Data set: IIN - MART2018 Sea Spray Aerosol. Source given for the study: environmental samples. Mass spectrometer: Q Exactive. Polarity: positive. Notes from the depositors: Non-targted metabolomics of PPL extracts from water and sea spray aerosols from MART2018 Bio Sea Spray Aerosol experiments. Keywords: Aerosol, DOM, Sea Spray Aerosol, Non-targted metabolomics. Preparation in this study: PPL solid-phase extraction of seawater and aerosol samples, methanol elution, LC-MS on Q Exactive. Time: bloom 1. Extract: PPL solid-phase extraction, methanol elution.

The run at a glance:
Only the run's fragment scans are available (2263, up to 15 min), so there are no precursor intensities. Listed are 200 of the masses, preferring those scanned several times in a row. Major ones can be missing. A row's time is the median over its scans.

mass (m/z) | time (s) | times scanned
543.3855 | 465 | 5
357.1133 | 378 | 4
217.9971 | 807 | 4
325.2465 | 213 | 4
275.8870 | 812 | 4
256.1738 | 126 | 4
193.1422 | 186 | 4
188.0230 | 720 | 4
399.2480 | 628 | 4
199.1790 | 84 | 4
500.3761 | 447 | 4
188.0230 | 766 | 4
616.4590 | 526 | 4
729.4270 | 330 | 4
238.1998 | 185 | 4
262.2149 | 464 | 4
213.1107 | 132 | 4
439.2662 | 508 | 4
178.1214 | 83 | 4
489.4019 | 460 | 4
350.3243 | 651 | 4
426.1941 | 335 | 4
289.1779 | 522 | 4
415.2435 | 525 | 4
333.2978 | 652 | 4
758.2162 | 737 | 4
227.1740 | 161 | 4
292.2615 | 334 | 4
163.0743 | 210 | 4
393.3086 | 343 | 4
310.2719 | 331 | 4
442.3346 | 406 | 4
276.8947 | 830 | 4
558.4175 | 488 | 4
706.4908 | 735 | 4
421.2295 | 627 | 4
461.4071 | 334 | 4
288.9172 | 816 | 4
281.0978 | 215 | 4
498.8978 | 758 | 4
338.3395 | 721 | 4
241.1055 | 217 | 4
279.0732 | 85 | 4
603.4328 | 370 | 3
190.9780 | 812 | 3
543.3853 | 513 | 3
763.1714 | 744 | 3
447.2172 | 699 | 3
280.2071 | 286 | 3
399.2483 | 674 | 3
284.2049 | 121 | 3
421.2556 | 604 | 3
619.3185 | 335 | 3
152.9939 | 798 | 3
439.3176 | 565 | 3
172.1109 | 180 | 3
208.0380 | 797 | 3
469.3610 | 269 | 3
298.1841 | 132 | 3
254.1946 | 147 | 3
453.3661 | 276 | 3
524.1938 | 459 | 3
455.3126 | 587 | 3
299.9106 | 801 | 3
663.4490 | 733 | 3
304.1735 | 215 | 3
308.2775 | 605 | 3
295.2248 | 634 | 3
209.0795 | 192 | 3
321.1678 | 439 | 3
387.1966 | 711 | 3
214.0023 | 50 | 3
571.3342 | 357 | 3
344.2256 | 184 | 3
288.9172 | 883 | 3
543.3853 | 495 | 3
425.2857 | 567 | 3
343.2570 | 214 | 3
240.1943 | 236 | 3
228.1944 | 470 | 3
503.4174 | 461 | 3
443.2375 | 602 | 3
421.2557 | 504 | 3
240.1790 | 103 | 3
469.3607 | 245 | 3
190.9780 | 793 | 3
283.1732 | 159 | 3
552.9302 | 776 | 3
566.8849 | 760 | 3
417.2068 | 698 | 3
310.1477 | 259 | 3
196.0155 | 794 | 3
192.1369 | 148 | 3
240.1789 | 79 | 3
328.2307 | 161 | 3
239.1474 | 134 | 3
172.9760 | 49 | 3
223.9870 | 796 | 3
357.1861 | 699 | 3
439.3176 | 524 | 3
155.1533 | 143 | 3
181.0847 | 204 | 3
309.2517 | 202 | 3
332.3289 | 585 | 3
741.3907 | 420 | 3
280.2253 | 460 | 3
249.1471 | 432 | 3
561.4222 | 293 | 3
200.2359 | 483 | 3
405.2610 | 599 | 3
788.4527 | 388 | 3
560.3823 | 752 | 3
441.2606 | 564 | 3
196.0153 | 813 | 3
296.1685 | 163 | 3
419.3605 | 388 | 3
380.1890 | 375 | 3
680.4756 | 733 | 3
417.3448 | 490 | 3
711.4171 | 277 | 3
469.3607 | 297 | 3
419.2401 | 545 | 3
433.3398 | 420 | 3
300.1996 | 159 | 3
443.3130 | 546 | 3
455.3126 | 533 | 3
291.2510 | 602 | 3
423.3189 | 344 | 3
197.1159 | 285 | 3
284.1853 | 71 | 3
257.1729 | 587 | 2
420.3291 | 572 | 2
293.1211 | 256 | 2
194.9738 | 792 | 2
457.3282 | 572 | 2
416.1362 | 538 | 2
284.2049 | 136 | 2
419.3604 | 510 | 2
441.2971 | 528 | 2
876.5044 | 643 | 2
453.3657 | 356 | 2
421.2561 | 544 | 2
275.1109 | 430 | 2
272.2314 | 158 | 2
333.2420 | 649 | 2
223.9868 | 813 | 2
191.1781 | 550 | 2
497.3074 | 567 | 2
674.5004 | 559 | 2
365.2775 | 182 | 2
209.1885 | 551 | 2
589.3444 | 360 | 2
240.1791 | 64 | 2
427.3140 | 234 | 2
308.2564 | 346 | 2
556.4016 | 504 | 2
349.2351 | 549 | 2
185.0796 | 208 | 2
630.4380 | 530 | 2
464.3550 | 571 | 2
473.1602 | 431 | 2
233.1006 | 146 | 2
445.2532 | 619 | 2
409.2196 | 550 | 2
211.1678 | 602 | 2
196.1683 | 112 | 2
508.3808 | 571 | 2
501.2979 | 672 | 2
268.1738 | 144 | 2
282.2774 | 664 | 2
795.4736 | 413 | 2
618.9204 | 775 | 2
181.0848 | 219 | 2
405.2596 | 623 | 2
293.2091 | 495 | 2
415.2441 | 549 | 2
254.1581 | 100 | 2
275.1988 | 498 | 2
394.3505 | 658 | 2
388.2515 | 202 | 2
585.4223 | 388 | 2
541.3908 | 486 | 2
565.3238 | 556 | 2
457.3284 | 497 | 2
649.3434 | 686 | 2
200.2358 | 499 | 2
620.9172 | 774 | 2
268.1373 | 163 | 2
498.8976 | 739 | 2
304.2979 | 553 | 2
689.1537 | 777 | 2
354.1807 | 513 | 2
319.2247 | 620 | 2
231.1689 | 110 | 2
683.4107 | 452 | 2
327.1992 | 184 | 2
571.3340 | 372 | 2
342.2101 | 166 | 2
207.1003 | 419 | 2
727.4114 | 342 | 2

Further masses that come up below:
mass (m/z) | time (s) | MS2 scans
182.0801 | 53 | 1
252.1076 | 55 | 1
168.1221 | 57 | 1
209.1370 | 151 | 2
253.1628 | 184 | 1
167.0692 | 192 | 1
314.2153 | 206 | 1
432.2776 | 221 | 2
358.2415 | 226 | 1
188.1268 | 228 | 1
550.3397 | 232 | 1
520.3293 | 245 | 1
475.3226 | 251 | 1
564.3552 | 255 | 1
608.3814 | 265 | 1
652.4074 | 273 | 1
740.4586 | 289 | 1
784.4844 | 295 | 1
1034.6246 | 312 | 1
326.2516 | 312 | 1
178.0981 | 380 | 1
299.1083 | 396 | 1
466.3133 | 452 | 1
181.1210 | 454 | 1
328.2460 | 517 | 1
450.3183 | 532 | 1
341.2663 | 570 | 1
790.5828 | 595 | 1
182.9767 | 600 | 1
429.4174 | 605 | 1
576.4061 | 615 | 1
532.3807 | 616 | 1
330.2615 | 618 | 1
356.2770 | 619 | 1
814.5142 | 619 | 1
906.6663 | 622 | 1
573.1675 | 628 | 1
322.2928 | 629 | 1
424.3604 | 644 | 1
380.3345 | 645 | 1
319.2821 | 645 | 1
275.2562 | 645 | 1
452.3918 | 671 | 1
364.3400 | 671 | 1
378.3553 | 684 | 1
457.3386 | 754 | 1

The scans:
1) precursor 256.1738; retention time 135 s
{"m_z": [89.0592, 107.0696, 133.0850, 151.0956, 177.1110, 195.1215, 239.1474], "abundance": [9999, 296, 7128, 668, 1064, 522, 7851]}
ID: [M+NH4]+ of C10H22O6: pentaethylene glycol, OCCOCCOCCOCCOCCO. Likely class: Organooxygen compounds.
Candidates for C10H22O6 [M+NH4]+, with the chance of each:
- pentaethylene glycol, OCCOCCOCCOCCOCCO: 91%
- something else: 9%
Assigned peaks:
- m/z 239.1474 C10H23O6+ loss of NH3
- m/z 195.1215 C8H19O5+ (*OCCOCCOCCOCCO)
- m/z 177.1110 C8H17O4+ (*CCOCCOCCOCCO)
- m/z 151.0956 C6H15O4+ (*OCCOCCOCCO)
- m/z 133.0850 C6H13O3+ (*CCOCCOCCO)
- m/z 89.0592 C4H9O2+ (*CCOCCO)

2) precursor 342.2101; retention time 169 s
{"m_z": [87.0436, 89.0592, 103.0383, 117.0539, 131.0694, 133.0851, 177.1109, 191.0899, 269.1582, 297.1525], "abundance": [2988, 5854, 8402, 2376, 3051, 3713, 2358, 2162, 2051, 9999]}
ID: [M+NH4]+ of C14H28O8; a weak lead is CCOC(=O)COCCOCCOCCOCCOCCO or something close to it.
Candidates for C14H28O8 [M+NH4]+, with the chance of each:
- CCOC(=O)COCCOCCOCCOCCOCCO: 42%
- something else: 58%
Assigned peaks:
- m/z 297.1525 C12H25O8+ loss of C2H7N
- m/z 269.1582 C11H25O7+ loss of C3H7NO
- m/z 177.1109 C8H17O4+ loss of C6H15NO4
- m/z 133.0851 C6H13O3+
- m/z 131.0694 C6H11O3+
- m/z 117.0539 C5H9O3+
- m/z 103.0383 C4H7O3+
- m/z 89.0592 C4H9O2+
- m/z 87.0436 C4H7O2+

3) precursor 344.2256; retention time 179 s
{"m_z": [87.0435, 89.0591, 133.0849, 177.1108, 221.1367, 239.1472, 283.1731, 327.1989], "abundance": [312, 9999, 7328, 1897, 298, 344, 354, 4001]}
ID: [M+NH4]+ of C14H30O8: heptaethylene glycol, OCCOCCOCCOCCOCCOCCOCCO. Likely class: Organooxygen compounds.
Candidates for C14H30O8 [M+NH4]+, with the chance of each:
- heptaethylene glycol, OCCOCCOCCOCCOCCOCCOCCO: 96%
- something else: 4%
Assigned peaks:
- m/z 327.1989 C14H31O8+ loss of NH3
- m/z 177.1108 C8H17O4+ (*CCOCCOCCOCCO)
- m/z 133.0849 C6H13O3+ (*CCOCCOCCO)
- m/z 89.0591 C4H9O2+ (*CCOCCO)

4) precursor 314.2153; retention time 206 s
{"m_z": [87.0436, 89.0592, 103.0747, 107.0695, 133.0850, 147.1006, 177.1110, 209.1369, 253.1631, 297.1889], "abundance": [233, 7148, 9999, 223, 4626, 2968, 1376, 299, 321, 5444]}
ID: [M+NH4]+ of C13H28O7, probably hexaethylene glycol monomethyl ether, COCCOCCOCCOCCOCCOCCO. Likely class: Organooxygen compounds.
Candidates for C13H28O7 [M+NH4]+, with the chance of each:
- hexaethylene glycol monomethyl ether, COCCOCCOCCOCCOCCOCCO: 80%
- something else: 20%
Assigned peaks:
- m/z 297.1889 C13H29O7+ loss of NH3
- m/z 147.1006 C7H15O3+ (*CCOCCOCCOC)
- m/z 133.0850 C6H13O3+
- m/z 103.0747 C5H11O2+ (*CCOCCOC)
- m/z 89.0592 C4H9O2+

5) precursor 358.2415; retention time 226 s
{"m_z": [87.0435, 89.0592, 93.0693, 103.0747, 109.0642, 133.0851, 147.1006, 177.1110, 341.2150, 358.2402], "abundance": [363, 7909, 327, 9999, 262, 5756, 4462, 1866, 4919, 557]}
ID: [M+NH4]+ of C15H32O8, probably COCCOCCOCCOCCOCCOCCOCCO. Likely class: Organooxygen compounds.
Candidates for C15H32O8 [M+NH4]+, with the chance of each:
- COCCOCCOCCOCCOCCOCCOCCO: 75%
- something else: 25%
Assigned peaks:
- m/z 358.2402 C15H36NO8+ precursor
- m/z 341.2150 C15H33O8+ loss of NH3
- m/z 177.1110 C8H17O4+
- m/z 147.1006 C7H15O3+ (*CCOCCOCCOC)
- m/z 133.0851 C6H13O3+
- m/z 103.0747 C5H11O2+ (*CCOCCOC)
- m/z 89.0592 C4H9O2+

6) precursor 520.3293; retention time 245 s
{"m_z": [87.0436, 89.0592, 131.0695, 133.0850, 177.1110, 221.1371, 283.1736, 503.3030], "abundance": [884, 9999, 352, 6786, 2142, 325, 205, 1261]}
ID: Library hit: undecaethylene glycol; C22H46O12; [M+NH4]+; OCCOCCOCCOCCOCCOCCOCCOCCOCCOCCOCCO. Class: Organic oxygen compounds > Organooxygen compounds.
Assigned peaks:
- m/z 503.3030 C22H47O12+ loss of NH3
- m/z 221.1371 C10H21O5+ (*CCOCCOCCOCCOCCO)
- m/z 177.1110 C8H17O4+ (*CCOCCOCCOCCO)
- m/z 133.0850 C6H13O3+ (*CCOCCOCCO)
- m/z 131.0695 C6H11O3+
- m/z 89.0592 C4H9O2+ (*CCOCCO)
- m/z 87.0436 C4H7O2+

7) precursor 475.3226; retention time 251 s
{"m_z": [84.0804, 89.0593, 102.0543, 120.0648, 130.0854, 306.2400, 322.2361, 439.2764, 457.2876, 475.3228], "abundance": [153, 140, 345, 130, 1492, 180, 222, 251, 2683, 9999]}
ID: Tentatively O=C1CCCCCNC(=O)CCCCCNC(=O)CCCCCNC(=O)CCCCCN1 (C24H44N4O4, [M+Na]+). This ion alone may not settle the call.
Assigned peaks:
- m/z 475.3228 C24H44N4NaO4+ precursor
- m/z 322.2361 C19H32NO3+ loss of C5H12N3NaO
- m/z 306.2400 C19H32NO2+ loss of C5H12N3NaO2
- m/z 130.0854 C6H12NO2+
- m/z 120.0648 C4H10NO3+
- m/z 102.0543 C4H8NO2+
- m/z 84.0804 C5H10N+

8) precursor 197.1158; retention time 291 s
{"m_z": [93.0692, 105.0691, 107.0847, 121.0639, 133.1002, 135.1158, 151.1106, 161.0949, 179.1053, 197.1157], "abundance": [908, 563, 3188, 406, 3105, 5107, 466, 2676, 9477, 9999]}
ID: Neutral formula C11H16O3 ([M+H]+); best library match Loliolide, SMILES CC1(C)CC(O)CC2(C)OC(=O)C=C12. (Benzofurans).
Assigned peaks:
- m/z 197.1157 C11H17O3+ precursor
- m/z 179.1053 C11H15O2+ loss of H2O
- m/z 161.0949 C11H13O+ loss of 2 H2O
- m/z 151.1106 C10H15O+ loss of CH2O2
- m/z 135.1158 C10H15+ loss of CH2O3
- m/z 133.1002 C10H13+ loss of CH2O2 + H2O
- m/z 121.0639 C8H9O+ loss of C3H8O2
- m/z 107.0847 C8H11+ loss of C3H6O3
- m/z 105.0691 C8H9+ loss of C3H8O3
- m/z 93.0692 C7H9+ loss of C4H8O3

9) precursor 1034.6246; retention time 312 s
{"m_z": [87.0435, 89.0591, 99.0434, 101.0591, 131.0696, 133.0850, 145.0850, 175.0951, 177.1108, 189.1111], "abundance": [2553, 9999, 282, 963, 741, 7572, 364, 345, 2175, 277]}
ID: Tentatively OCCOCCOCCOCCOCCOCCOCCOCC(COCCOCCOCCOCCOCCOCCOCCO)OCCOCCOCCOCCOCCOCCOCCO (C45H92O24, [M+NH4]+).
Candidates for C45H92O24 [M+NH4]+, with the chance of each:
- OCCOCCOCCOCCOCCOCCOCCOCC(COCCOCCOCCOCCOCCOCCOCCO)OCCOCCOCCOCCOCCOCCOCCO: 50%
- something else: 50%
Assigned peaks:
- m/z 177.1108 C8H17O4+
- m/z 133.0850 C6H13O3+
- m/z 131.0696 C6H11O3+
- m/z 101.0591 C5H9O2+
- m/z 89.0591 C4H9O2+
- m/z 87.0435 C4H7O2+

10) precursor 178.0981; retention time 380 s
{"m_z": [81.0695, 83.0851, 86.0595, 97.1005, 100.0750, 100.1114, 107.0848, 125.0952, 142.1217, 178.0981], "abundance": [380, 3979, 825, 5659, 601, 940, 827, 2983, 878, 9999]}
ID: Tentatively 8-chlorooctanamide, NC(=O)CCCCCCCCl (C8H16ClNO, [M+H]+). Likely class: Fatty Acyls.
Candidates for C8H16ClNO [M+H]+, with the chance of each:
- 8-chlorooctanamide, NC(=O)CCCCCCCCl: 64%
- something else: 36%
Assigned peaks:
- m/z 178.0981 C8H17ClNO+ precursor
- m/z 142.1217 C8H16NO+ loss of HCl
- m/z 100.1114 C6H14N+ loss of C2H3ClO
- m/z 100.0750 C5H10NO+ loss of C3H7Cl
- m/z 97.1005 C7H13+ loss of CH4ClNO
- m/z 86.0595 C4H8NO+ loss of C4H9Cl
- m/z 83.0851 C6H11+ loss of C2H6ClNO
- m/z 81.0695 C6H9+

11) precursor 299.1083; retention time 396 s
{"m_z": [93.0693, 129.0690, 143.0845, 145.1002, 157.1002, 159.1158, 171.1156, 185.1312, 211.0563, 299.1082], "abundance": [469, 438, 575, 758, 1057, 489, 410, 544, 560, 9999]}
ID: [M+Na]+ of C12H20O7; probably Triethyl citrate, CCOC(=O)CC(O)(CC(=O)OCC)C(=O)OCC or a near isomer.
Candidates for C12H20O7 [M+Na]+, with the chance of each:
- Triethyl citrate, CCOC(=O)CC(O)(CC(=O)OCC)C(=O)OCC: 37%
- something else: 63%
Assigned peaks:
- m/z 299.1082 C12H20NaO7+ precursor
- m/z 211.0563 C8H12NaO5+ loss of C4H8O2
- m/z 157.1002 C12H13+
- m/z 145.1002 C11H13+
- m/z 143.0845 C11H11+
- m/z 129.0690 C10H9+
- m/z 93.0693 C7H9+

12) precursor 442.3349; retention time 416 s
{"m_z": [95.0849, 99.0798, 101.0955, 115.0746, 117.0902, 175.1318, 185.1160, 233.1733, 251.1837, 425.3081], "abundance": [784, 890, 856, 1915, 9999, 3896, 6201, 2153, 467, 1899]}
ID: [M+NH4]+ of C21H44O8; probably PPG (7), CC(O)COC(C)COC(C)COC(C)COC(C)COC(C)COC(C)CO or a near isomer. Likely class: Organooxygen compounds.
Candidates for C21H44O8 [M+NH4]+, with the chance of each:
- PPG (7), CC(O)COC(C)COC(C)COC(C)COC(C)COC(C)COC(C)CO: 42%
- OCCCOCCCOCCCOCCCOCCCOCCCOCCCO: 10%
- CC(O)COCC(C)OCC(C)OCC(C)OCC(C)OCC(C)OCC(C)O: 7%
- something else: 41%
Assigned peaks:
- m/z 425.3081 C21H45O8+ loss of NH3
- m/z 251.1837 C12H27O5+ loss of C9H21NO3
- m/z 233.1733 C12H25O4+
- m/z 185.1160 C10H17O3+
- m/z 175.1318 C9H19O3+
- m/z 117.0902 C6H13O2+
- m/z 115.0746 C6H11O2+
- m/z 101.0955 C6H13O+
- m/z 99.0798 C6H11O+
- m/z 95.0849 C7H11+

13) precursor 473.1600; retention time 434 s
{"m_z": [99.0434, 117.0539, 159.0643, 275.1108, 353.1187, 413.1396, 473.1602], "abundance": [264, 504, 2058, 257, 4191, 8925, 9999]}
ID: [M+Na]+ of C19H30O12; a weak lead is CC(=O)OCC(COC(C)=O)OCC(COC(COC(C)=O)COC(C)=O)OC(C)=O or something close to it. Likely class: Carboxylic acids and derivatives.
Candidates for C19H30O12 [M+Na]+, with the chance of each:
- CC(=O)OCC(COC(C)=O)OCC(COC(COC(C)=O)COC(C)=O)OC(C)=O: 23%
- CC(=O)OCC(COCC(COC(C)=O)OC(COC(C)=O)COC(C)=O)OC(C)=O: 12%
- CC(=O)OCC(COCC(COCC(COC(C)=O)OC(C)=O)OC(C)=O)OC(C)=O (in silico): 3%
- CC(=O)OCC(COCC(COC(C)=O)OC(C)=O)OCC(COC(C)=O)OC(C)=O (in silico): 3%
- something else: 59%
Assigned peaks:
- m/z 473.1602 C19H30NaO12+ precursor
- m/z 413.1396 C17H26NaO10+ loss of C2H4O2
- m/z 353.1187 C15H22NaO8+ loss of C4H8O4
- m/z 159.0643 C7H11O4+
- m/z 117.0539 C5H9O3+

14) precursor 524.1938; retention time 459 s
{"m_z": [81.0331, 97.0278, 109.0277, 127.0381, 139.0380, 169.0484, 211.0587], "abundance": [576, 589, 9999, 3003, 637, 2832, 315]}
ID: [M+NH4]+ of C21H30O14; a weak lead is CC(=O)OCC(COC(C)=O)OC1OC(COC(C)=O)C(OC(C)=O)C(OC(C)=O)C1OC(C)=O or something close to it. Likely class: Carboxylic acids and derivatives.
Candidates for C21H30O14 [M+NH4]+, with the chance of each:
- CC(=O)OCC(COC(C)=O)OC1OC(COC(C)=O)C(OC(C)=O)C(OC(C)=O)C1OC(C)=O: 24%
- CC(=O)OCC(COC1OC(COC(C)=O)C(OC(C)=O)C(OC(C)=O)C1OC(C)=O)OC(C)=O: 12%
- something else: 64%
Assigned peaks:
- m/z 169.0484 C8H9O4+
- m/z 139.0380 C7H7O3+
- m/z 127.0381 C6H7O3+
- m/z 109.0277 C6H5O2+
- m/z 97.0278 C5H5O2+
- m/z 81.0331 C5H5O+

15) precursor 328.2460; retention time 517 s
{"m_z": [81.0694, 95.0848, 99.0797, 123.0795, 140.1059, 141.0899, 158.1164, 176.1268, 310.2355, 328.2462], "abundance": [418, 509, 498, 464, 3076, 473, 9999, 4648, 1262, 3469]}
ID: C18H33NO4, [M+H]+: C(C)(C)CC1NC(=O)CCCCCCCC(C)OC(=O)CC1O or an isomer (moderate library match).
Assigned peaks:
- m/z 328.2462 C18H34NO4+ precursor
- m/z 310.2355 C18H32NO3+ loss of H2O
- m/z 176.1268 C8H18NO3+ loss of C10H16O
- m/z 158.1164 C8H16NO2+ loss of C10H18O2
- m/z 140.1059 C8H14NO+ loss of C10H20O3
- m/z 123.0795 C8H11O+

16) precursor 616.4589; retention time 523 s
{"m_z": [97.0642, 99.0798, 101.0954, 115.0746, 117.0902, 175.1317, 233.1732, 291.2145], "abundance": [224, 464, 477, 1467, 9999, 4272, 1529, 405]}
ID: [M+NH4]+ of C30H62O11: PPG (10), CC(O)COC(C)COC(C)COC(C)COC(C)COC(C)COC(C)COC(C)COC(C)COC(C)CO, or an isomer much like it. Likely class: Organooxygen compounds.
Candidates for C30H62O11 [M+NH4]+, with the chance of each:
- PPG (10), CC(O)COC(C)COC(C)COC(C)COC(C)COC(C)COC(C)COC(C)COC(C)COC(C)CO: 48%
- CC(O)COC(C)COC(C)COC(C)COC(C)COCC(C)OCC(C)OCC(C)OCC(C)OCC(C)O: 10%
- something else: 42%
Assigned peaks:
- m/z 291.2145 C15H31O5+
- m/z 233.1732 C12H25O4+
- m/z 175.1317 C9H19O3+
- m/z 117.0902 C6H13O2+
- m/z 115.0746 C6H11O2+
- m/z 101.0954 C6H13O+
- m/z 99.0798 C6H11O+

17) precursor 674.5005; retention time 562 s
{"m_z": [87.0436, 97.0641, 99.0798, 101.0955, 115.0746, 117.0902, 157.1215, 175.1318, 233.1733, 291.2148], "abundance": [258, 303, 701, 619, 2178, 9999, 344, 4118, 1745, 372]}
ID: [M+NH4]+ of C33H68O12, probably PPG (11), CC(O)COC(C)COC(C)COC(C)COC(C)COC(C)COC(C)COC(C)COC(C)COC(C)COC(C)CO. Likely class: Organooxygen compounds.
Candidates for C33H68O12 [M+NH4]+, with the chance of each:
- PPG (11), CC(O)COC(C)COC(C)COC(C)COC(C)COC(C)COC(C)COC(C)COC(C)COC(C)COC(C)CO: 71%
- something else: 29%
Assigned peaks:
- m/z 233.1733 C12H25O4+
- m/z 175.1318 C9H19O3+
- m/z 117.0902 C6H13O2+
- m/z 115.0746 C6H11O2+
- m/z 101.0955 C6H13O+
- m/z 99.0798 C6H11O+

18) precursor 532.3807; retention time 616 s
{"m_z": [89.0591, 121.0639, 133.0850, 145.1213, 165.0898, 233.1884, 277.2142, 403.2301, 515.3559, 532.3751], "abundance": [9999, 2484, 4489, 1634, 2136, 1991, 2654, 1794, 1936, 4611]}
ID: Tentatively CC(C)(C)CC(C)(C)c1ccc(OCCOCCOCCOCCOCCOCCOCCO)cc1 (C28H50O8, [M+NH4]+). Likely class: Benzene and substituted derivatives. This scan alone may not settle the call.
Candidates for C28H50O8 [M+NH4]+, with the chance of each:
- CC(C)(C)CC(C)(C)c1ccc(OCCOCCOCCOCCOCCOCCOCCO)cc1: 63%
- something else: 37%
Assigned peaks:
- m/z 532.3751 C28H54NO8+ precursor
- m/z 515.3559 C28H51O8+ loss of NH3
- m/z 403.2301 C20H35O8+ loss of C8H19N
- m/z 277.2142 C18H29O2+
- m/z 233.1884 C16H25O+
- m/z 165.0898 C10H13O2+
- m/z 145.1213 C8H17O2+
- m/z 121.0639 C8H9O+

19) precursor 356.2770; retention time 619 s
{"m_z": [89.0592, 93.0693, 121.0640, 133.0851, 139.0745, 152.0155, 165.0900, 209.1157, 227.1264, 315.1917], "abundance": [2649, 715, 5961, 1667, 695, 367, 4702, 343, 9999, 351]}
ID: Tentatively CC(C)(C)CC(C)(C)c1ccc(OCCOCCOCCO)cc1 (C20H34O4, [M+NH4]+). Likely class: Benzene and substituted derivatives.
Candidates for C20H34O4 [M+NH4]+, with the chance of each:
- CC(C)(C)CC(C)(C)c1ccc(OCCOCCOCCO)cc1: 63%
- CCCCCC(C)(C)c1ccc(OCCOCCOCCO)cc1: 6%
- something else: 31%
Assigned peaks:
- m/z 227.1264 C12H19O4+ loss of C8H19N
- m/z 165.0900 C10H13O2+
- m/z 139.0745 C8H11O2+
- m/z 121.0640 C8H9O+
- m/z 93.0693 C7H9+

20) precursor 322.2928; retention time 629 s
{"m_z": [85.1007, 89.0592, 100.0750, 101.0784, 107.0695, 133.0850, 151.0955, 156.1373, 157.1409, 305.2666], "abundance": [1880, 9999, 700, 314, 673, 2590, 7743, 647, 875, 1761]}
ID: [M+NH4]+ of C17H36O4; a weak lead is 2-[2-(2-undecoxyethoxy)ethoxy]ethanol, CCCCCCCCCCCOCCOCCOCCO or something close to it. Likely class: Organooxygen compounds.
Assigned peaks:
- m/z 305.2666 C17H37O4+ loss of NH3
- m/z 156.1373 C9H18NO+
- m/z 151.0955 C6H15O4+ loss of C11H25N
- m/z 107.0695 C4H11O3+
- m/z 85.1007 C6H13+

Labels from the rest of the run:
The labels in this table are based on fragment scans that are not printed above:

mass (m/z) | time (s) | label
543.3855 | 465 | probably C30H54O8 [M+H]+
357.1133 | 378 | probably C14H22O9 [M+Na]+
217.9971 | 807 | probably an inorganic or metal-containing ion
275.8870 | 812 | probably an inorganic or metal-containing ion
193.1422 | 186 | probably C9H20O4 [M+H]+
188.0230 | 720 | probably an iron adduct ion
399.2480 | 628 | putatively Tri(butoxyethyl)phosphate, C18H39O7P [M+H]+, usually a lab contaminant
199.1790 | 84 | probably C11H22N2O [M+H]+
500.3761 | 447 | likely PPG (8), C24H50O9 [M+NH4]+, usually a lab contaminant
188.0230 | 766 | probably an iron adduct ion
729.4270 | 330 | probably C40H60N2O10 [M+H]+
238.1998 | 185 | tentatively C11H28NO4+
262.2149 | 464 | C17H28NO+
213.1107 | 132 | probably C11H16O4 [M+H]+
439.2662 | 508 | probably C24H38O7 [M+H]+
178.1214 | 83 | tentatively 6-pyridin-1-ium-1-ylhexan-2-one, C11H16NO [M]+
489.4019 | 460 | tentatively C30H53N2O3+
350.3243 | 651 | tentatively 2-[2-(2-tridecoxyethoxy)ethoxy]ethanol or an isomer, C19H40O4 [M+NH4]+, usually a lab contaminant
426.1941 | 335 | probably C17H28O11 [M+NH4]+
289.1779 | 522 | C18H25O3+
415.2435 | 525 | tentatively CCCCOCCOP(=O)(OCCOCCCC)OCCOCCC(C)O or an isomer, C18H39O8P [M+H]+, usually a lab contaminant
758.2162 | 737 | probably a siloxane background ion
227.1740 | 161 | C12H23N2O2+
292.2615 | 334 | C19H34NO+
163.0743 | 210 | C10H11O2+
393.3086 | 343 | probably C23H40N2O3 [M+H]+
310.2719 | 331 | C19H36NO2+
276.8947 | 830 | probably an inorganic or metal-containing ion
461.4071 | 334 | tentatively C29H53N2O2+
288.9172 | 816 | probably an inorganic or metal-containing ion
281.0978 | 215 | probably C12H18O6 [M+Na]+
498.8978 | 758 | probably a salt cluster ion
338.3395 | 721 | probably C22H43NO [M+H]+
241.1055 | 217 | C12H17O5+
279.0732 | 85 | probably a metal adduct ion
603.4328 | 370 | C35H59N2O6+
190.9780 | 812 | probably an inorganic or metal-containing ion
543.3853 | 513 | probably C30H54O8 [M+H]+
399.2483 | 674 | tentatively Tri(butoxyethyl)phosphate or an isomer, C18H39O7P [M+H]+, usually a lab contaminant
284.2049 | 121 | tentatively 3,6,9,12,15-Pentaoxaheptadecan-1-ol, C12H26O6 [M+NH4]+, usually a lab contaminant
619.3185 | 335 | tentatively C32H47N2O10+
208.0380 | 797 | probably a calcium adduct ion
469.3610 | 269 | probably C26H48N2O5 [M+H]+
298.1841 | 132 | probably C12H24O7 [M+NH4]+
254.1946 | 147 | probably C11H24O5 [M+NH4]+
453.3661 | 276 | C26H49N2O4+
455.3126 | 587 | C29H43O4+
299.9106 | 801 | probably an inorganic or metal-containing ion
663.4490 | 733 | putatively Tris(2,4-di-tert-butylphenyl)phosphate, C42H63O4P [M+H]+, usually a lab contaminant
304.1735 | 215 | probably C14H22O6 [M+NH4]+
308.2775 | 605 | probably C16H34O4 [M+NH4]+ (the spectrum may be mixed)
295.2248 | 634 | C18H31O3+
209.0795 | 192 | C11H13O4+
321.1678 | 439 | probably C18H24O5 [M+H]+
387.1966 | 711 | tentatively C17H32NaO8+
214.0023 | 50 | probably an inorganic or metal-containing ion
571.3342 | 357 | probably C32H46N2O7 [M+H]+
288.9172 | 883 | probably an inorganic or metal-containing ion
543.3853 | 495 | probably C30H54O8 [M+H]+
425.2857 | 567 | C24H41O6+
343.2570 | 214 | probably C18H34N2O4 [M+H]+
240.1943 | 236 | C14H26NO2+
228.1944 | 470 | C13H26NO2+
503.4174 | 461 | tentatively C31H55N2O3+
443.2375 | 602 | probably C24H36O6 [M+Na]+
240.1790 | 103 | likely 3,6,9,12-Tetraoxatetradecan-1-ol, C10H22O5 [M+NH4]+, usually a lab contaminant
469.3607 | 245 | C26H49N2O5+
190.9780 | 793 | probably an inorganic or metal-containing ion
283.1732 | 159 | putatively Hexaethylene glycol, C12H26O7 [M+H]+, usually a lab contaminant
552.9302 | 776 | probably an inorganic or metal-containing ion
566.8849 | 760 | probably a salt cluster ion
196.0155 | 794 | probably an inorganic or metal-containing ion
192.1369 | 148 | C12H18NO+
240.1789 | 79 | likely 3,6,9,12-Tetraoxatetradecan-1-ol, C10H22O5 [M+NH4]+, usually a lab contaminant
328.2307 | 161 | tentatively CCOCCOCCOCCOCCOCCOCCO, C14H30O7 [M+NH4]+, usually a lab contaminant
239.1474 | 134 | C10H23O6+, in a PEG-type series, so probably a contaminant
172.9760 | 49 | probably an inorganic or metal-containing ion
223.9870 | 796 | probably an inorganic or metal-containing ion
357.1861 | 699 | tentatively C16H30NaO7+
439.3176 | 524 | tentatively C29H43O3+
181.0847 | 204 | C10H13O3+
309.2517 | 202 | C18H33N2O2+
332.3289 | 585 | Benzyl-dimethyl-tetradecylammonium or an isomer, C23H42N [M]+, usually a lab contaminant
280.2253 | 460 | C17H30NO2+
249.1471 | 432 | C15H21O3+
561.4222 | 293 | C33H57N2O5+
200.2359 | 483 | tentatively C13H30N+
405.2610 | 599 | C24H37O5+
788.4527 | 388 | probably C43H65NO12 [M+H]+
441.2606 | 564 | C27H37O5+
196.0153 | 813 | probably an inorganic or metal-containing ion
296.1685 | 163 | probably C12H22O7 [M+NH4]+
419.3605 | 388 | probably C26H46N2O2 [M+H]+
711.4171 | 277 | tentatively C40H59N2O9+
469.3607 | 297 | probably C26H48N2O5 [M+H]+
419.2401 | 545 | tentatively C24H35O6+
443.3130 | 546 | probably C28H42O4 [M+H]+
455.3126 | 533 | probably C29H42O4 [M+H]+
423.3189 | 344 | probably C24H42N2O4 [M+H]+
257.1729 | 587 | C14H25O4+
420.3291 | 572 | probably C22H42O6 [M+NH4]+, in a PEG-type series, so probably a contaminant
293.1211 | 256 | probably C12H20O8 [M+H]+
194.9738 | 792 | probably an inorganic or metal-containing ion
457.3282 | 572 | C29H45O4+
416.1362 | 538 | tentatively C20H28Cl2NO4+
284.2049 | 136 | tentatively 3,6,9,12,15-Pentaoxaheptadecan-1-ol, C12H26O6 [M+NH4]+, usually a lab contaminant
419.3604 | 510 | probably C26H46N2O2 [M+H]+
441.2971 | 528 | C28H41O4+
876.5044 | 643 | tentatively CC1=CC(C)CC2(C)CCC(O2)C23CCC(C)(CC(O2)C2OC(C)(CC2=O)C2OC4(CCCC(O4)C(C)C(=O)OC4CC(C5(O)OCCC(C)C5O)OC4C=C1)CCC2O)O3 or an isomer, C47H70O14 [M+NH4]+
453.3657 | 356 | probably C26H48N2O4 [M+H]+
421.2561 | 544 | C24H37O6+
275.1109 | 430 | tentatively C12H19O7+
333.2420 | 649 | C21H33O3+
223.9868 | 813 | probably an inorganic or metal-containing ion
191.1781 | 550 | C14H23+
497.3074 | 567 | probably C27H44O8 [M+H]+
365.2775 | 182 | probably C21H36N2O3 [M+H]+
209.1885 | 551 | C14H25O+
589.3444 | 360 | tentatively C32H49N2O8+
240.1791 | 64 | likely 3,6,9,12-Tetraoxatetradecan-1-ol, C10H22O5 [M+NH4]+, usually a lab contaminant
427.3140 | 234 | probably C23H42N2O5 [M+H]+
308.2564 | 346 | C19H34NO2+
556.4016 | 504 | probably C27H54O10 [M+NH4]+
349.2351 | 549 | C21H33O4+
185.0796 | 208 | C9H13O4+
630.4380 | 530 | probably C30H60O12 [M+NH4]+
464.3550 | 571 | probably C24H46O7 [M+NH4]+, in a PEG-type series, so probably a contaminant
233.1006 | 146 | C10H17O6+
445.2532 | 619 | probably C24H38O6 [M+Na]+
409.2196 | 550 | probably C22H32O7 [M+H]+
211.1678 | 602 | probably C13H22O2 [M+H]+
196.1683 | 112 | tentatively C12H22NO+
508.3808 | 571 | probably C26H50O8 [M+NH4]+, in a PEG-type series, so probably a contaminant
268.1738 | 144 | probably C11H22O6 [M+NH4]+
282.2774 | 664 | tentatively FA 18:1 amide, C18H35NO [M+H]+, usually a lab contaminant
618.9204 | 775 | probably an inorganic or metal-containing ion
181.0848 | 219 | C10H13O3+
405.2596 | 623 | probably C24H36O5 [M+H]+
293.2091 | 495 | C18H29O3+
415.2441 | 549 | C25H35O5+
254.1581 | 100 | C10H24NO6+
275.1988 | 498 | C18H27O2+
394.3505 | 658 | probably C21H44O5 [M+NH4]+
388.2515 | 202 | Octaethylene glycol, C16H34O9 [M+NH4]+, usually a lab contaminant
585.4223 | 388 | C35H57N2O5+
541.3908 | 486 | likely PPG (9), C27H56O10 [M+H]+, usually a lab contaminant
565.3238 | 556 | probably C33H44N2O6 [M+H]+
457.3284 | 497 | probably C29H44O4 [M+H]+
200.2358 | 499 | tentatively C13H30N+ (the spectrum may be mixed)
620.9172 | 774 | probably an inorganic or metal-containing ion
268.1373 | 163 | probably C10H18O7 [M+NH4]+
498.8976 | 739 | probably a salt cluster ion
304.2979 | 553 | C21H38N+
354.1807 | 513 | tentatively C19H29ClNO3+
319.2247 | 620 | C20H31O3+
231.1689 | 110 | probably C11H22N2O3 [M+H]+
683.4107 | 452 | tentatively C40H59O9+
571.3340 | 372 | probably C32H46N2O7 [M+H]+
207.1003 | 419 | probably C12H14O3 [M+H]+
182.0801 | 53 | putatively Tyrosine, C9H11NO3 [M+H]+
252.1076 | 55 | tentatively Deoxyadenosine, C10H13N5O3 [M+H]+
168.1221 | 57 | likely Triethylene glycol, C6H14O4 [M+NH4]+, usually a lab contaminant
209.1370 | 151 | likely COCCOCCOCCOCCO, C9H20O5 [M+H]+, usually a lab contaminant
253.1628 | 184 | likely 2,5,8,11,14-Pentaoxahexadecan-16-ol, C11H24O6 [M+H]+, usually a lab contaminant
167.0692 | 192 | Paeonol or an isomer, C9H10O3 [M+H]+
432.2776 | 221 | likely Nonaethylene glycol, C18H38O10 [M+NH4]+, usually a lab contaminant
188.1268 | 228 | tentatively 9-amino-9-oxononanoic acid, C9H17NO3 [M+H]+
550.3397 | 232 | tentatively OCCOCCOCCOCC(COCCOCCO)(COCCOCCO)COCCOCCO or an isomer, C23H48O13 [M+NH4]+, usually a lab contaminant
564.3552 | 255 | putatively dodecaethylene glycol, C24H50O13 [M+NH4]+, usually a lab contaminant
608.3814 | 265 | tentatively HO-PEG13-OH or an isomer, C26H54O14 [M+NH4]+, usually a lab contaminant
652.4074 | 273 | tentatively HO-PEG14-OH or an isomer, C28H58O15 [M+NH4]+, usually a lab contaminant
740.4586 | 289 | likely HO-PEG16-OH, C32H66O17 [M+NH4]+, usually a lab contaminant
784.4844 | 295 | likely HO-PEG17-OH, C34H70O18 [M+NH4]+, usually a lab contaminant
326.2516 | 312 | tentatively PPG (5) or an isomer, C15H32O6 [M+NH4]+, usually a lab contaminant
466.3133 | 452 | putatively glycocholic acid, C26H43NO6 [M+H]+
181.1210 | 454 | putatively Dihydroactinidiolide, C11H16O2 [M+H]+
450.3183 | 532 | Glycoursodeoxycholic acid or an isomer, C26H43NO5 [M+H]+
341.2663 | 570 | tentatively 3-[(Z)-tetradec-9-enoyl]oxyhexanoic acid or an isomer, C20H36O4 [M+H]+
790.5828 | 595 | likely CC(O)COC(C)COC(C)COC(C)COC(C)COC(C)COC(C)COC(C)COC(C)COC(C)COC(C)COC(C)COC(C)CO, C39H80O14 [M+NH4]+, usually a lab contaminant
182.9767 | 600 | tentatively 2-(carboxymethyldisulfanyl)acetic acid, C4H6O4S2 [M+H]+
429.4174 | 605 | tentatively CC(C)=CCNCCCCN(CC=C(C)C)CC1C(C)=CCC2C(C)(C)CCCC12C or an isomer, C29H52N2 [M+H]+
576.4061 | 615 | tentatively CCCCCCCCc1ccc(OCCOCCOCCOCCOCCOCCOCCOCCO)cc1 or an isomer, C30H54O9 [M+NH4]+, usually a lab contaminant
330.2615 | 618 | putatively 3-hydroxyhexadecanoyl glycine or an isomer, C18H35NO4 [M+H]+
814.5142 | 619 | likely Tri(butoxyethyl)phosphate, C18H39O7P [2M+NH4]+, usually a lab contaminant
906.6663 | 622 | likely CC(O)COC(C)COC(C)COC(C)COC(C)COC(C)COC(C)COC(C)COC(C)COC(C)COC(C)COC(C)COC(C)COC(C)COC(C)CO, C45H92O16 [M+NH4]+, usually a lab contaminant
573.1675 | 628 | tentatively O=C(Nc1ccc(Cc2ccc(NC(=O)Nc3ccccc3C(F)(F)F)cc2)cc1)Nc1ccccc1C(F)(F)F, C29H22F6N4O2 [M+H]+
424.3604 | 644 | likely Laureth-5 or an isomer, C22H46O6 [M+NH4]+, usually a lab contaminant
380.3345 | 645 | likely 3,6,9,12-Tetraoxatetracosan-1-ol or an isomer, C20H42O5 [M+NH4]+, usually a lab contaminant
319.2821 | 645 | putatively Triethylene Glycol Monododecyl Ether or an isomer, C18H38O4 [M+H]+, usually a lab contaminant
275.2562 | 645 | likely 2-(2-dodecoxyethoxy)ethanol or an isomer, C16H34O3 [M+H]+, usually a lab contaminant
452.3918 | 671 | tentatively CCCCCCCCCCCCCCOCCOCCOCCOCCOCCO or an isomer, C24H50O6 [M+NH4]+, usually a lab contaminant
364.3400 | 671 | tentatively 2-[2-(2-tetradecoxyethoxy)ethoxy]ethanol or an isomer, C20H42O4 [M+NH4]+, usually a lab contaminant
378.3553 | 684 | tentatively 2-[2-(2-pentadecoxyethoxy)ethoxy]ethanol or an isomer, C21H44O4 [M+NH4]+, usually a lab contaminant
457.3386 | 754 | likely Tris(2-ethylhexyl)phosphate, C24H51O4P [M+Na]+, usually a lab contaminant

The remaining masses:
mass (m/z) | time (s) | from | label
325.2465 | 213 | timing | probably [M+H-H2O]+ of the molecule that gives 343.2570 (C18H34N2O4)
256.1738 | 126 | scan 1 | pentaethylene glycol, C10H22O6 [M+NH4]+, usually a lab contaminant
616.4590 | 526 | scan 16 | PPG (10) or an isomer, C30H62O11 [M+NH4]+, usually a lab contaminant
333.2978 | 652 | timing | probably [M+H]+ of the molecule that gives 350.3243 (tentatively 2-[2-(2-tridecoxyethoxy)ethoxy]ethanol or an isomer), usually a lab contaminant
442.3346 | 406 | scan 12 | likely PPG (7) or an isomer, C21H44O8 [M+NH4]+, usually a lab contaminant
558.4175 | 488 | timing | probably [M+NH4]+ of the molecule that gives 541.3908 (likely PPG (9)), usually a lab contaminant
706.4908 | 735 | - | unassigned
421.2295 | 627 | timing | probably [M+Na]+ of the molecule that gives 399.2480 (putatively Tri(butoxyethyl)phosphate), usually a lab contaminant
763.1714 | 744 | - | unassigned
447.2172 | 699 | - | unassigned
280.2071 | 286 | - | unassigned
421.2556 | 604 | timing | probably [M+H]+ of the molecule that gives 443.2375 (C24H36O6)
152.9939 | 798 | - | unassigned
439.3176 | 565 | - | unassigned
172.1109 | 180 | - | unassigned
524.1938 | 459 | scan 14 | tentatively CC(=O)OCC(COC(C)=O)OC1OC(COC(C)=O)C(OC(C)=O)C(OC(C)=O)C1OC(C)=O or an isomer, C21H30O14 [M+NH4]+
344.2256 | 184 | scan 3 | heptaethylene glycol, C14H30O8 [M+NH4]+, usually a lab contaminant
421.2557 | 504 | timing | probably [M+H-H2O]+ of the molecule that gives 439.2662 (C24H38O7)
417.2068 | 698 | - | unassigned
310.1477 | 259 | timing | probably [M+NH4]+ of the molecule that gives 293.1211 (C12H20O8)
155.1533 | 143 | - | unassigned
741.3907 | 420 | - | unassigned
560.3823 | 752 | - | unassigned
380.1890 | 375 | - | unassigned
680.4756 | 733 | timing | probably [M+NH4]+ of the molecule that gives 663.4490 (putatively Tris(2,4-di-tert-butylphenyl)phosphate), usually a lab contaminant
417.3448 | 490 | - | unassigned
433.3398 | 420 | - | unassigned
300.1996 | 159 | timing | probably [M+NH4]+ of the molecule that gives 283.1732 (putatively Hexaethylene glycol), usually a lab contaminant
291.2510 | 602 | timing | probably [M+H]+ of the molecule that gives 308.2775 (C16H34O4)
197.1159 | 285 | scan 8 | putatively Loliolide, C11H16O3 [M+H]+
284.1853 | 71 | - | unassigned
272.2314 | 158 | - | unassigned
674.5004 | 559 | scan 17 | likely PPG (11), C33H68O12 [M+NH4]+, usually a lab contaminant
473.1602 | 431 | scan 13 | tentatively CC(=O)OCC(COC(C)=O)OCC(COC(COC(C)=O)COC(C)=O)OC(C)=O or an isomer, C19H30O12 [M+Na]+, usually a lab contaminant
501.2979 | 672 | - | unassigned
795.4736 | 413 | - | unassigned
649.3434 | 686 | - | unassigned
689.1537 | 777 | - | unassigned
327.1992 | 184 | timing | probably [M+H]+ of the molecule that gives 344.2256 (heptaethylene glycol), usually a lab contaminant
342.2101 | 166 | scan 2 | tentatively CCOC(=O)COCCOCCOCCOCCOCCO or an isomer, C14H28O8 [M+NH4]+, usually a lab contaminant
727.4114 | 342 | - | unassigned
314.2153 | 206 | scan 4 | likely hexaethylene glycol monomethyl ether, C13H28O7 [M+NH4]+, usually a lab contaminant
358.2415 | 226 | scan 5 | likely COCCOCCOCCOCCOCCOCCOCCO, C15H32O8 [M+NH4]+, usually a lab contaminant
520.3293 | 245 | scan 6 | putatively undecaethylene glycol, C22H46O12 [M+NH4]+, usually a lab contaminant
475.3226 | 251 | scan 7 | tentatively O=C1CCCCCNC(=O)CCCCCNC(=O)CCCCCNC(=O)CCCCCN1, C24H44N4O4 [M+Na]+, usually a lab contaminant
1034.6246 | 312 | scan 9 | tentatively OCCOCCOCCOCCOCCOCCOCCOCC(COCCOCCOCCOCCOCCOCCOCCO)OCCOCCOCCOCCOCCOCCOCCO, C45H92O24 [M+NH4]+, usually a lab contaminant
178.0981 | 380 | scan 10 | tentatively 8-chlorooctanamide, C8H16ClNO [M+H]+
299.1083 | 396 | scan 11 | likely Triethyl citrate or an isomer, C12H20O7 [M+Na]+, usually a lab contaminant
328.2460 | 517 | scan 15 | tentatively CC(C)CC1NC(=O)CCCCCCCC(C)OC(=O)CC1O or an isomer, C18H33NO4 [M+H]+
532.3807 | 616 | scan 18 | tentatively CC(C)(C)CC(C)(C)c1ccc(OCCOCCOCCOCCOCCOCCOCCO)cc1, C28H50O8 [M+NH4]+, usually a lab contaminant
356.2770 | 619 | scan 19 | tentatively CC(C)(C)CC(C)(C)c1ccc(OCCOCCOCCO)cc1, C20H34O4 [M+NH4]+, usually a lab contaminant
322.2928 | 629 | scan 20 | tentatively 2-[2-(2-undecoxyethoxy)ethoxy]ethanol or an isomer, C17H36O4 [M+NH4]+, usually a lab contaminant

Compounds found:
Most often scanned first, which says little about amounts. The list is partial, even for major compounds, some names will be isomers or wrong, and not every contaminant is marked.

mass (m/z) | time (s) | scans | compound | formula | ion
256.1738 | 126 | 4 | pentaethylene glycol, usually a lab contaminant | C10H22O6 | [M+NH4]+
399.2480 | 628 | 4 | putatively Tri(butoxyethyl)phosphate, usually a lab contaminant | C18H39O7P | [M+H]+
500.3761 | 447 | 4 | likely PPG (8), usually a lab contaminant | C24H50O9 | [M+NH4]+
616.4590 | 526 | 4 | PPG (10) or an isomer, usually a lab contaminant | C30H62O11 | [M+NH4]+
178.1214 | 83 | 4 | tentatively 6-pyridin-1-ium-1-ylhexan-2-one | C11H16NO | [M]+
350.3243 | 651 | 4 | tentatively 2-[2-(2-tridecoxyethoxy)ethoxy]ethanol or an isomer, usually a lab contaminant | C19H40O4 | [M+NH4]+
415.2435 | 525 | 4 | tentatively CCCCOCCOP(=O)(OCCOCCCC)OCCOCCC(C)O or an isomer, usually a lab contaminant | C18H39O8P | [M+H]+
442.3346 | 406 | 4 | likely PPG (7) or an isomer, usually a lab contaminant | C21H44O8 | [M+NH4]+
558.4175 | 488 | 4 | likely PPG (9), usually a lab contaminant | C27H56O10 | probably [M+NH4]+
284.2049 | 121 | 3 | tentatively 3,6,9,12,15-Pentaoxaheptadecan-1-ol, usually a lab contaminant | C12H26O6 | [M+NH4]+
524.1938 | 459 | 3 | tentatively CC(=O)OCC(COC(C)=O)OC1OC(COC(C)=O)C(OC(C)=O)C(OC(C)=O)C1OC(C)=O or an isomer | C21H30O14 | [M+NH4]+
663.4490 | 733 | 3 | putatively Tris(2,4-di-tert-butylphenyl)phosphate, usually a lab contaminant | C42H63O4P | [M+H]+
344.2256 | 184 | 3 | heptaethylene glycol, usually a lab contaminant | C14H30O8 | [M+NH4]+
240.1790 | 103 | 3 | likely 3,6,9,12-Tetraoxatetradecan-1-ol, usually a lab contaminant | C10H22O5 | [M+NH4]+
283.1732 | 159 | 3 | putatively Hexaethylene glycol, usually a lab contaminant | C12H26O7 | [M+H]+
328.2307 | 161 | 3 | tentatively CCOCCOCCOCCOCCOCCOCCO, usually a lab contaminant | C14H30O7 | [M+NH4]+
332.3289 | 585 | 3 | Benzyl-dimethyl-tetradecylammonium or an isomer, usually a lab contaminant | C23H42N | [M]+
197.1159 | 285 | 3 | putatively Loliolide | C11H16O3 | [M+H]+
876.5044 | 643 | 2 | tentatively CC1=CC(C)CC2(C)CCC(O2)C23CCC(C)(CC(O2)C2OC(C)(CC2=O)C2OC4(CCCC(O4)C(C)C(=O)OC4CC(C5(O)OCCC(C)C5O)OC4C=C1)CCC2O)O3 or an isomer | C47H70O14 | [M+NH4]+
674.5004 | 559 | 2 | likely PPG (11), usually a lab contaminant | C33H68O12 | [M+NH4]+
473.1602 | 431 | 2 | tentatively CC(=O)OCC(COC(C)=O)OCC(COC(COC(C)=O)COC(C)=O)OC(C)=O or an isomer, usually a lab contaminant | C19H30O12 | [M+Na]+
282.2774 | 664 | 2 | tentatively FA 18:1 amide, usually a lab contaminant | C18H35NO | [M+H]+
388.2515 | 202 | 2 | Octaethylene glycol, usually a lab contaminant | C16H34O9 | [M+NH4]+
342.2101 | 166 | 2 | tentatively CCOC(=O)COCCOCCOCCOCCOCCO or an isomer, usually a lab contaminant | C14H28O8 | [M+NH4]+
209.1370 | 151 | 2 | likely COCCOCCOCCOCCO, usually a lab contaminant | C9H20O5 | [M+H]+
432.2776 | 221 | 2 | likely Nonaethylene glycol, usually a lab contaminant | C18H38O10 | [M+NH4]+
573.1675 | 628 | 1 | tentatively O=C(Nc1ccc(Cc2ccc(NC(=O)Nc3ccccc3C(F)(F)F)cc2)cc1)Nc1ccccc1C(F)(F)F | C29H22F6N4O2 | [M+H]+
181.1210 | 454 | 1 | putatively Dihydroactinidiolide | C11H16O2 | [M+H]+
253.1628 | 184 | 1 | likely 2,5,8,11,14-Pentaoxahexadecan-16-ol, usually a lab contaminant | C11H24O6 | [M+H]+
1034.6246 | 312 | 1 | tentatively OCCOCCOCCOCCOCCOCCOCCOCC(COCCOCCOCCOCCOCCOCCOCCO)OCCOCCOCCOCCOCCOCCOCCO, usually a lab contaminant | C45H92O24 | [M+NH4]+
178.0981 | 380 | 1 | tentatively 8-chlorooctanamide | C8H16ClNO | [M+H]+
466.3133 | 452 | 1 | putatively glycocholic acid | C26H43NO6 | [M+H]+
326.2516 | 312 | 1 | tentatively PPG (5) or an isomer, usually a lab contaminant | C15H32O6 | [M+NH4]+
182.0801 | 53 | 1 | putatively Tyrosine | C9H11NO3 | [M+H]+
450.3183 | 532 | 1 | Glycoursodeoxycholic acid or an isomer | C26H43NO5 | [M+H]+
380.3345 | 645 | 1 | likely 3,6,9,12-Tetraoxatetracosan-1-ol or an isomer, usually a lab contaminant | C20H42O5 | [M+NH4]+
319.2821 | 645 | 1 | putatively Triethylene Glycol Monododecyl Ether or an isomer, usually a lab contaminant | C18H38O4 | [M+H]+
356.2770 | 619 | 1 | tentatively CC(C)(C)CC(C)(C)c1ccc(OCCOCCOCCO)cc1, usually a lab contaminant | C20H34O4 | [M+NH4]+
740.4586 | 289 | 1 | likely HO-PEG16-OH, usually a lab contaminant | C32H66O17 | [M+NH4]+
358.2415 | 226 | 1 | likely COCCOCCOCCOCCOCCOCCOCCO, usually a lab contaminant | C15H32O8 | [M+NH4]+
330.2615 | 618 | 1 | putatively 3-hydroxyhexadecanoyl glycine or an isomer | C18H35NO4 | [M+H]+
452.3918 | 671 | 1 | tentatively CCCCCCCCCCCCCCOCCOCCOCCOCCOCCO or an isomer, usually a lab contaminant | C24H50O6 | [M+NH4]+
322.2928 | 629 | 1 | tentatively 2-[2-(2-undecoxyethoxy)ethoxy]ethanol or an isomer, usually a lab contaminant | C17H36O4 | [M+NH4]+
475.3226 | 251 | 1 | tentatively O=C1CCCCCNC(=O)CCCCCNC(=O)CCCCCNC(=O)CCCCCN1, usually a lab contaminant | C24H44N4O4 | [M+Na]+
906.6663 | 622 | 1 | likely CC(O)COC(C)COC(C)COC(C)COC(C)COC(C)COC(C)COC(C)COC(C)COC(C)COC(C)COC(C)COC(C)COC(C)COC(C)CO, usually a lab contaminant | C45H92O16 | [M+NH4]+
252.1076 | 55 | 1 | tentatively Deoxyadenosine | C10H13N5O3 | [M+H]+
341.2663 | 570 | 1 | tentatively 3-[(Z)-tetradec-9-enoyl]oxyhexanoic acid or an isomer | C20H36O4 | [M+H]+
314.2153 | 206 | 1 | likely hexaethylene glycol monomethyl ether, usually a lab contaminant | C13H28O7 | [M+NH4]+
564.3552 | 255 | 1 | putatively dodecaethylene glycol, usually a lab contaminant | C24H50O13 | [M+NH4]+
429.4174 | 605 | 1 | tentatively CC(C)=CCNCCCCN(CC=C(C)C)CC1C(C)=CCC2C(C)(C)CCCC12C or an isomer | C29H52N2 | [M+H]+
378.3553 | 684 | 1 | tentatively 2-[2-(2-pentadecoxyethoxy)ethoxy]ethanol or an isomer, usually a lab contaminant | C21H44O4 | [M+NH4]+
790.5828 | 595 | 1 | likely CC(O)COC(C)COC(C)COC(C)COC(C)COC(C)COC(C)COC(C)COC(C)COC(C)COC(C)COC(C)COC(C)CO, usually a lab contaminant | C39H80O14 | [M+NH4]+
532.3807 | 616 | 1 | tentatively CC(C)(C)CC(C)(C)c1ccc(OCCOCCOCCOCCOCCOCCOCCO)cc1, usually a lab contaminant | C28H50O8 | [M+NH4]+
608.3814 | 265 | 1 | tentatively HO-PEG13-OH or an isomer, usually a lab contaminant | C26H54O14 | [M+NH4]+
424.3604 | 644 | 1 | likely Laureth-5 or an isomer, usually a lab contaminant | C22H46O6 | [M+NH4]+
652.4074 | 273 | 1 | tentatively HO-PEG14-OH or an isomer, usually a lab contaminant | C28H58O15 | [M+NH4]+
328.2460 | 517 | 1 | tentatively CC(C)CC1NC(=O)CCCCCCCC(C)OC(=O)CC1O or an isomer | C18H33NO4 | [M+H]+
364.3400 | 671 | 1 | tentatively 2-[2-(2-tetradecoxyethoxy)ethoxy]ethanol or an isomer, usually a lab contaminant | C20H42O4 | [M+NH4]+
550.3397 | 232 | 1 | tentatively OCCOCCOCCOCC(COCCOCCO)(COCCOCCO)COCCOCCO or an isomer, usually a lab contaminant | C23H48O13 | [M+NH4]+
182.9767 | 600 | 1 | tentatively 2-(carboxymethyldisulfanyl)acetic acid | C4H6O4S2 | [M+H]+
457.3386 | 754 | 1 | likely Tris(2-ethylhexyl)phosphate, usually a lab contaminant | C24H51O4P | [M+Na]+
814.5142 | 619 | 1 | likely Tri(butoxyethyl)phosphate, usually a lab contaminant | C18H39O7P | [2M+NH4]+
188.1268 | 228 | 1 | tentatively 9-amino-9-oxononanoic acid | C9H17NO3 | [M+H]+
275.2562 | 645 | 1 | likely 2-(2-dodecoxyethoxy)ethanol or an isomer, usually a lab contaminant | C16H34O3 | [M+H]+
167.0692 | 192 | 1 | Paeonol or an isomer | C9H10O3 | [M+H]+
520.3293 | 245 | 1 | putatively undecaethylene glycol, usually a lab contaminant | C22H46O12 | [M+NH4]+
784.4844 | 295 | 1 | likely HO-PEG17-OH, usually a lab contaminant | C34H70O18 | [M+NH4]+
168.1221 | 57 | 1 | likely Triethylene glycol, usually a lab contaminant | C6H14O4 | [M+NH4]+
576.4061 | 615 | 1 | tentatively CCCCCCCCc1ccc(OCCOCCOCCOCCOCCOCCOCCOCCO)cc1 or an isomer, usually a lab contaminant | C30H54O9 | [M+NH4]+
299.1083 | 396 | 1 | likely Triethyl citrate or an isomer, usually a lab contaminant | C12H20O7 | [M+Na]+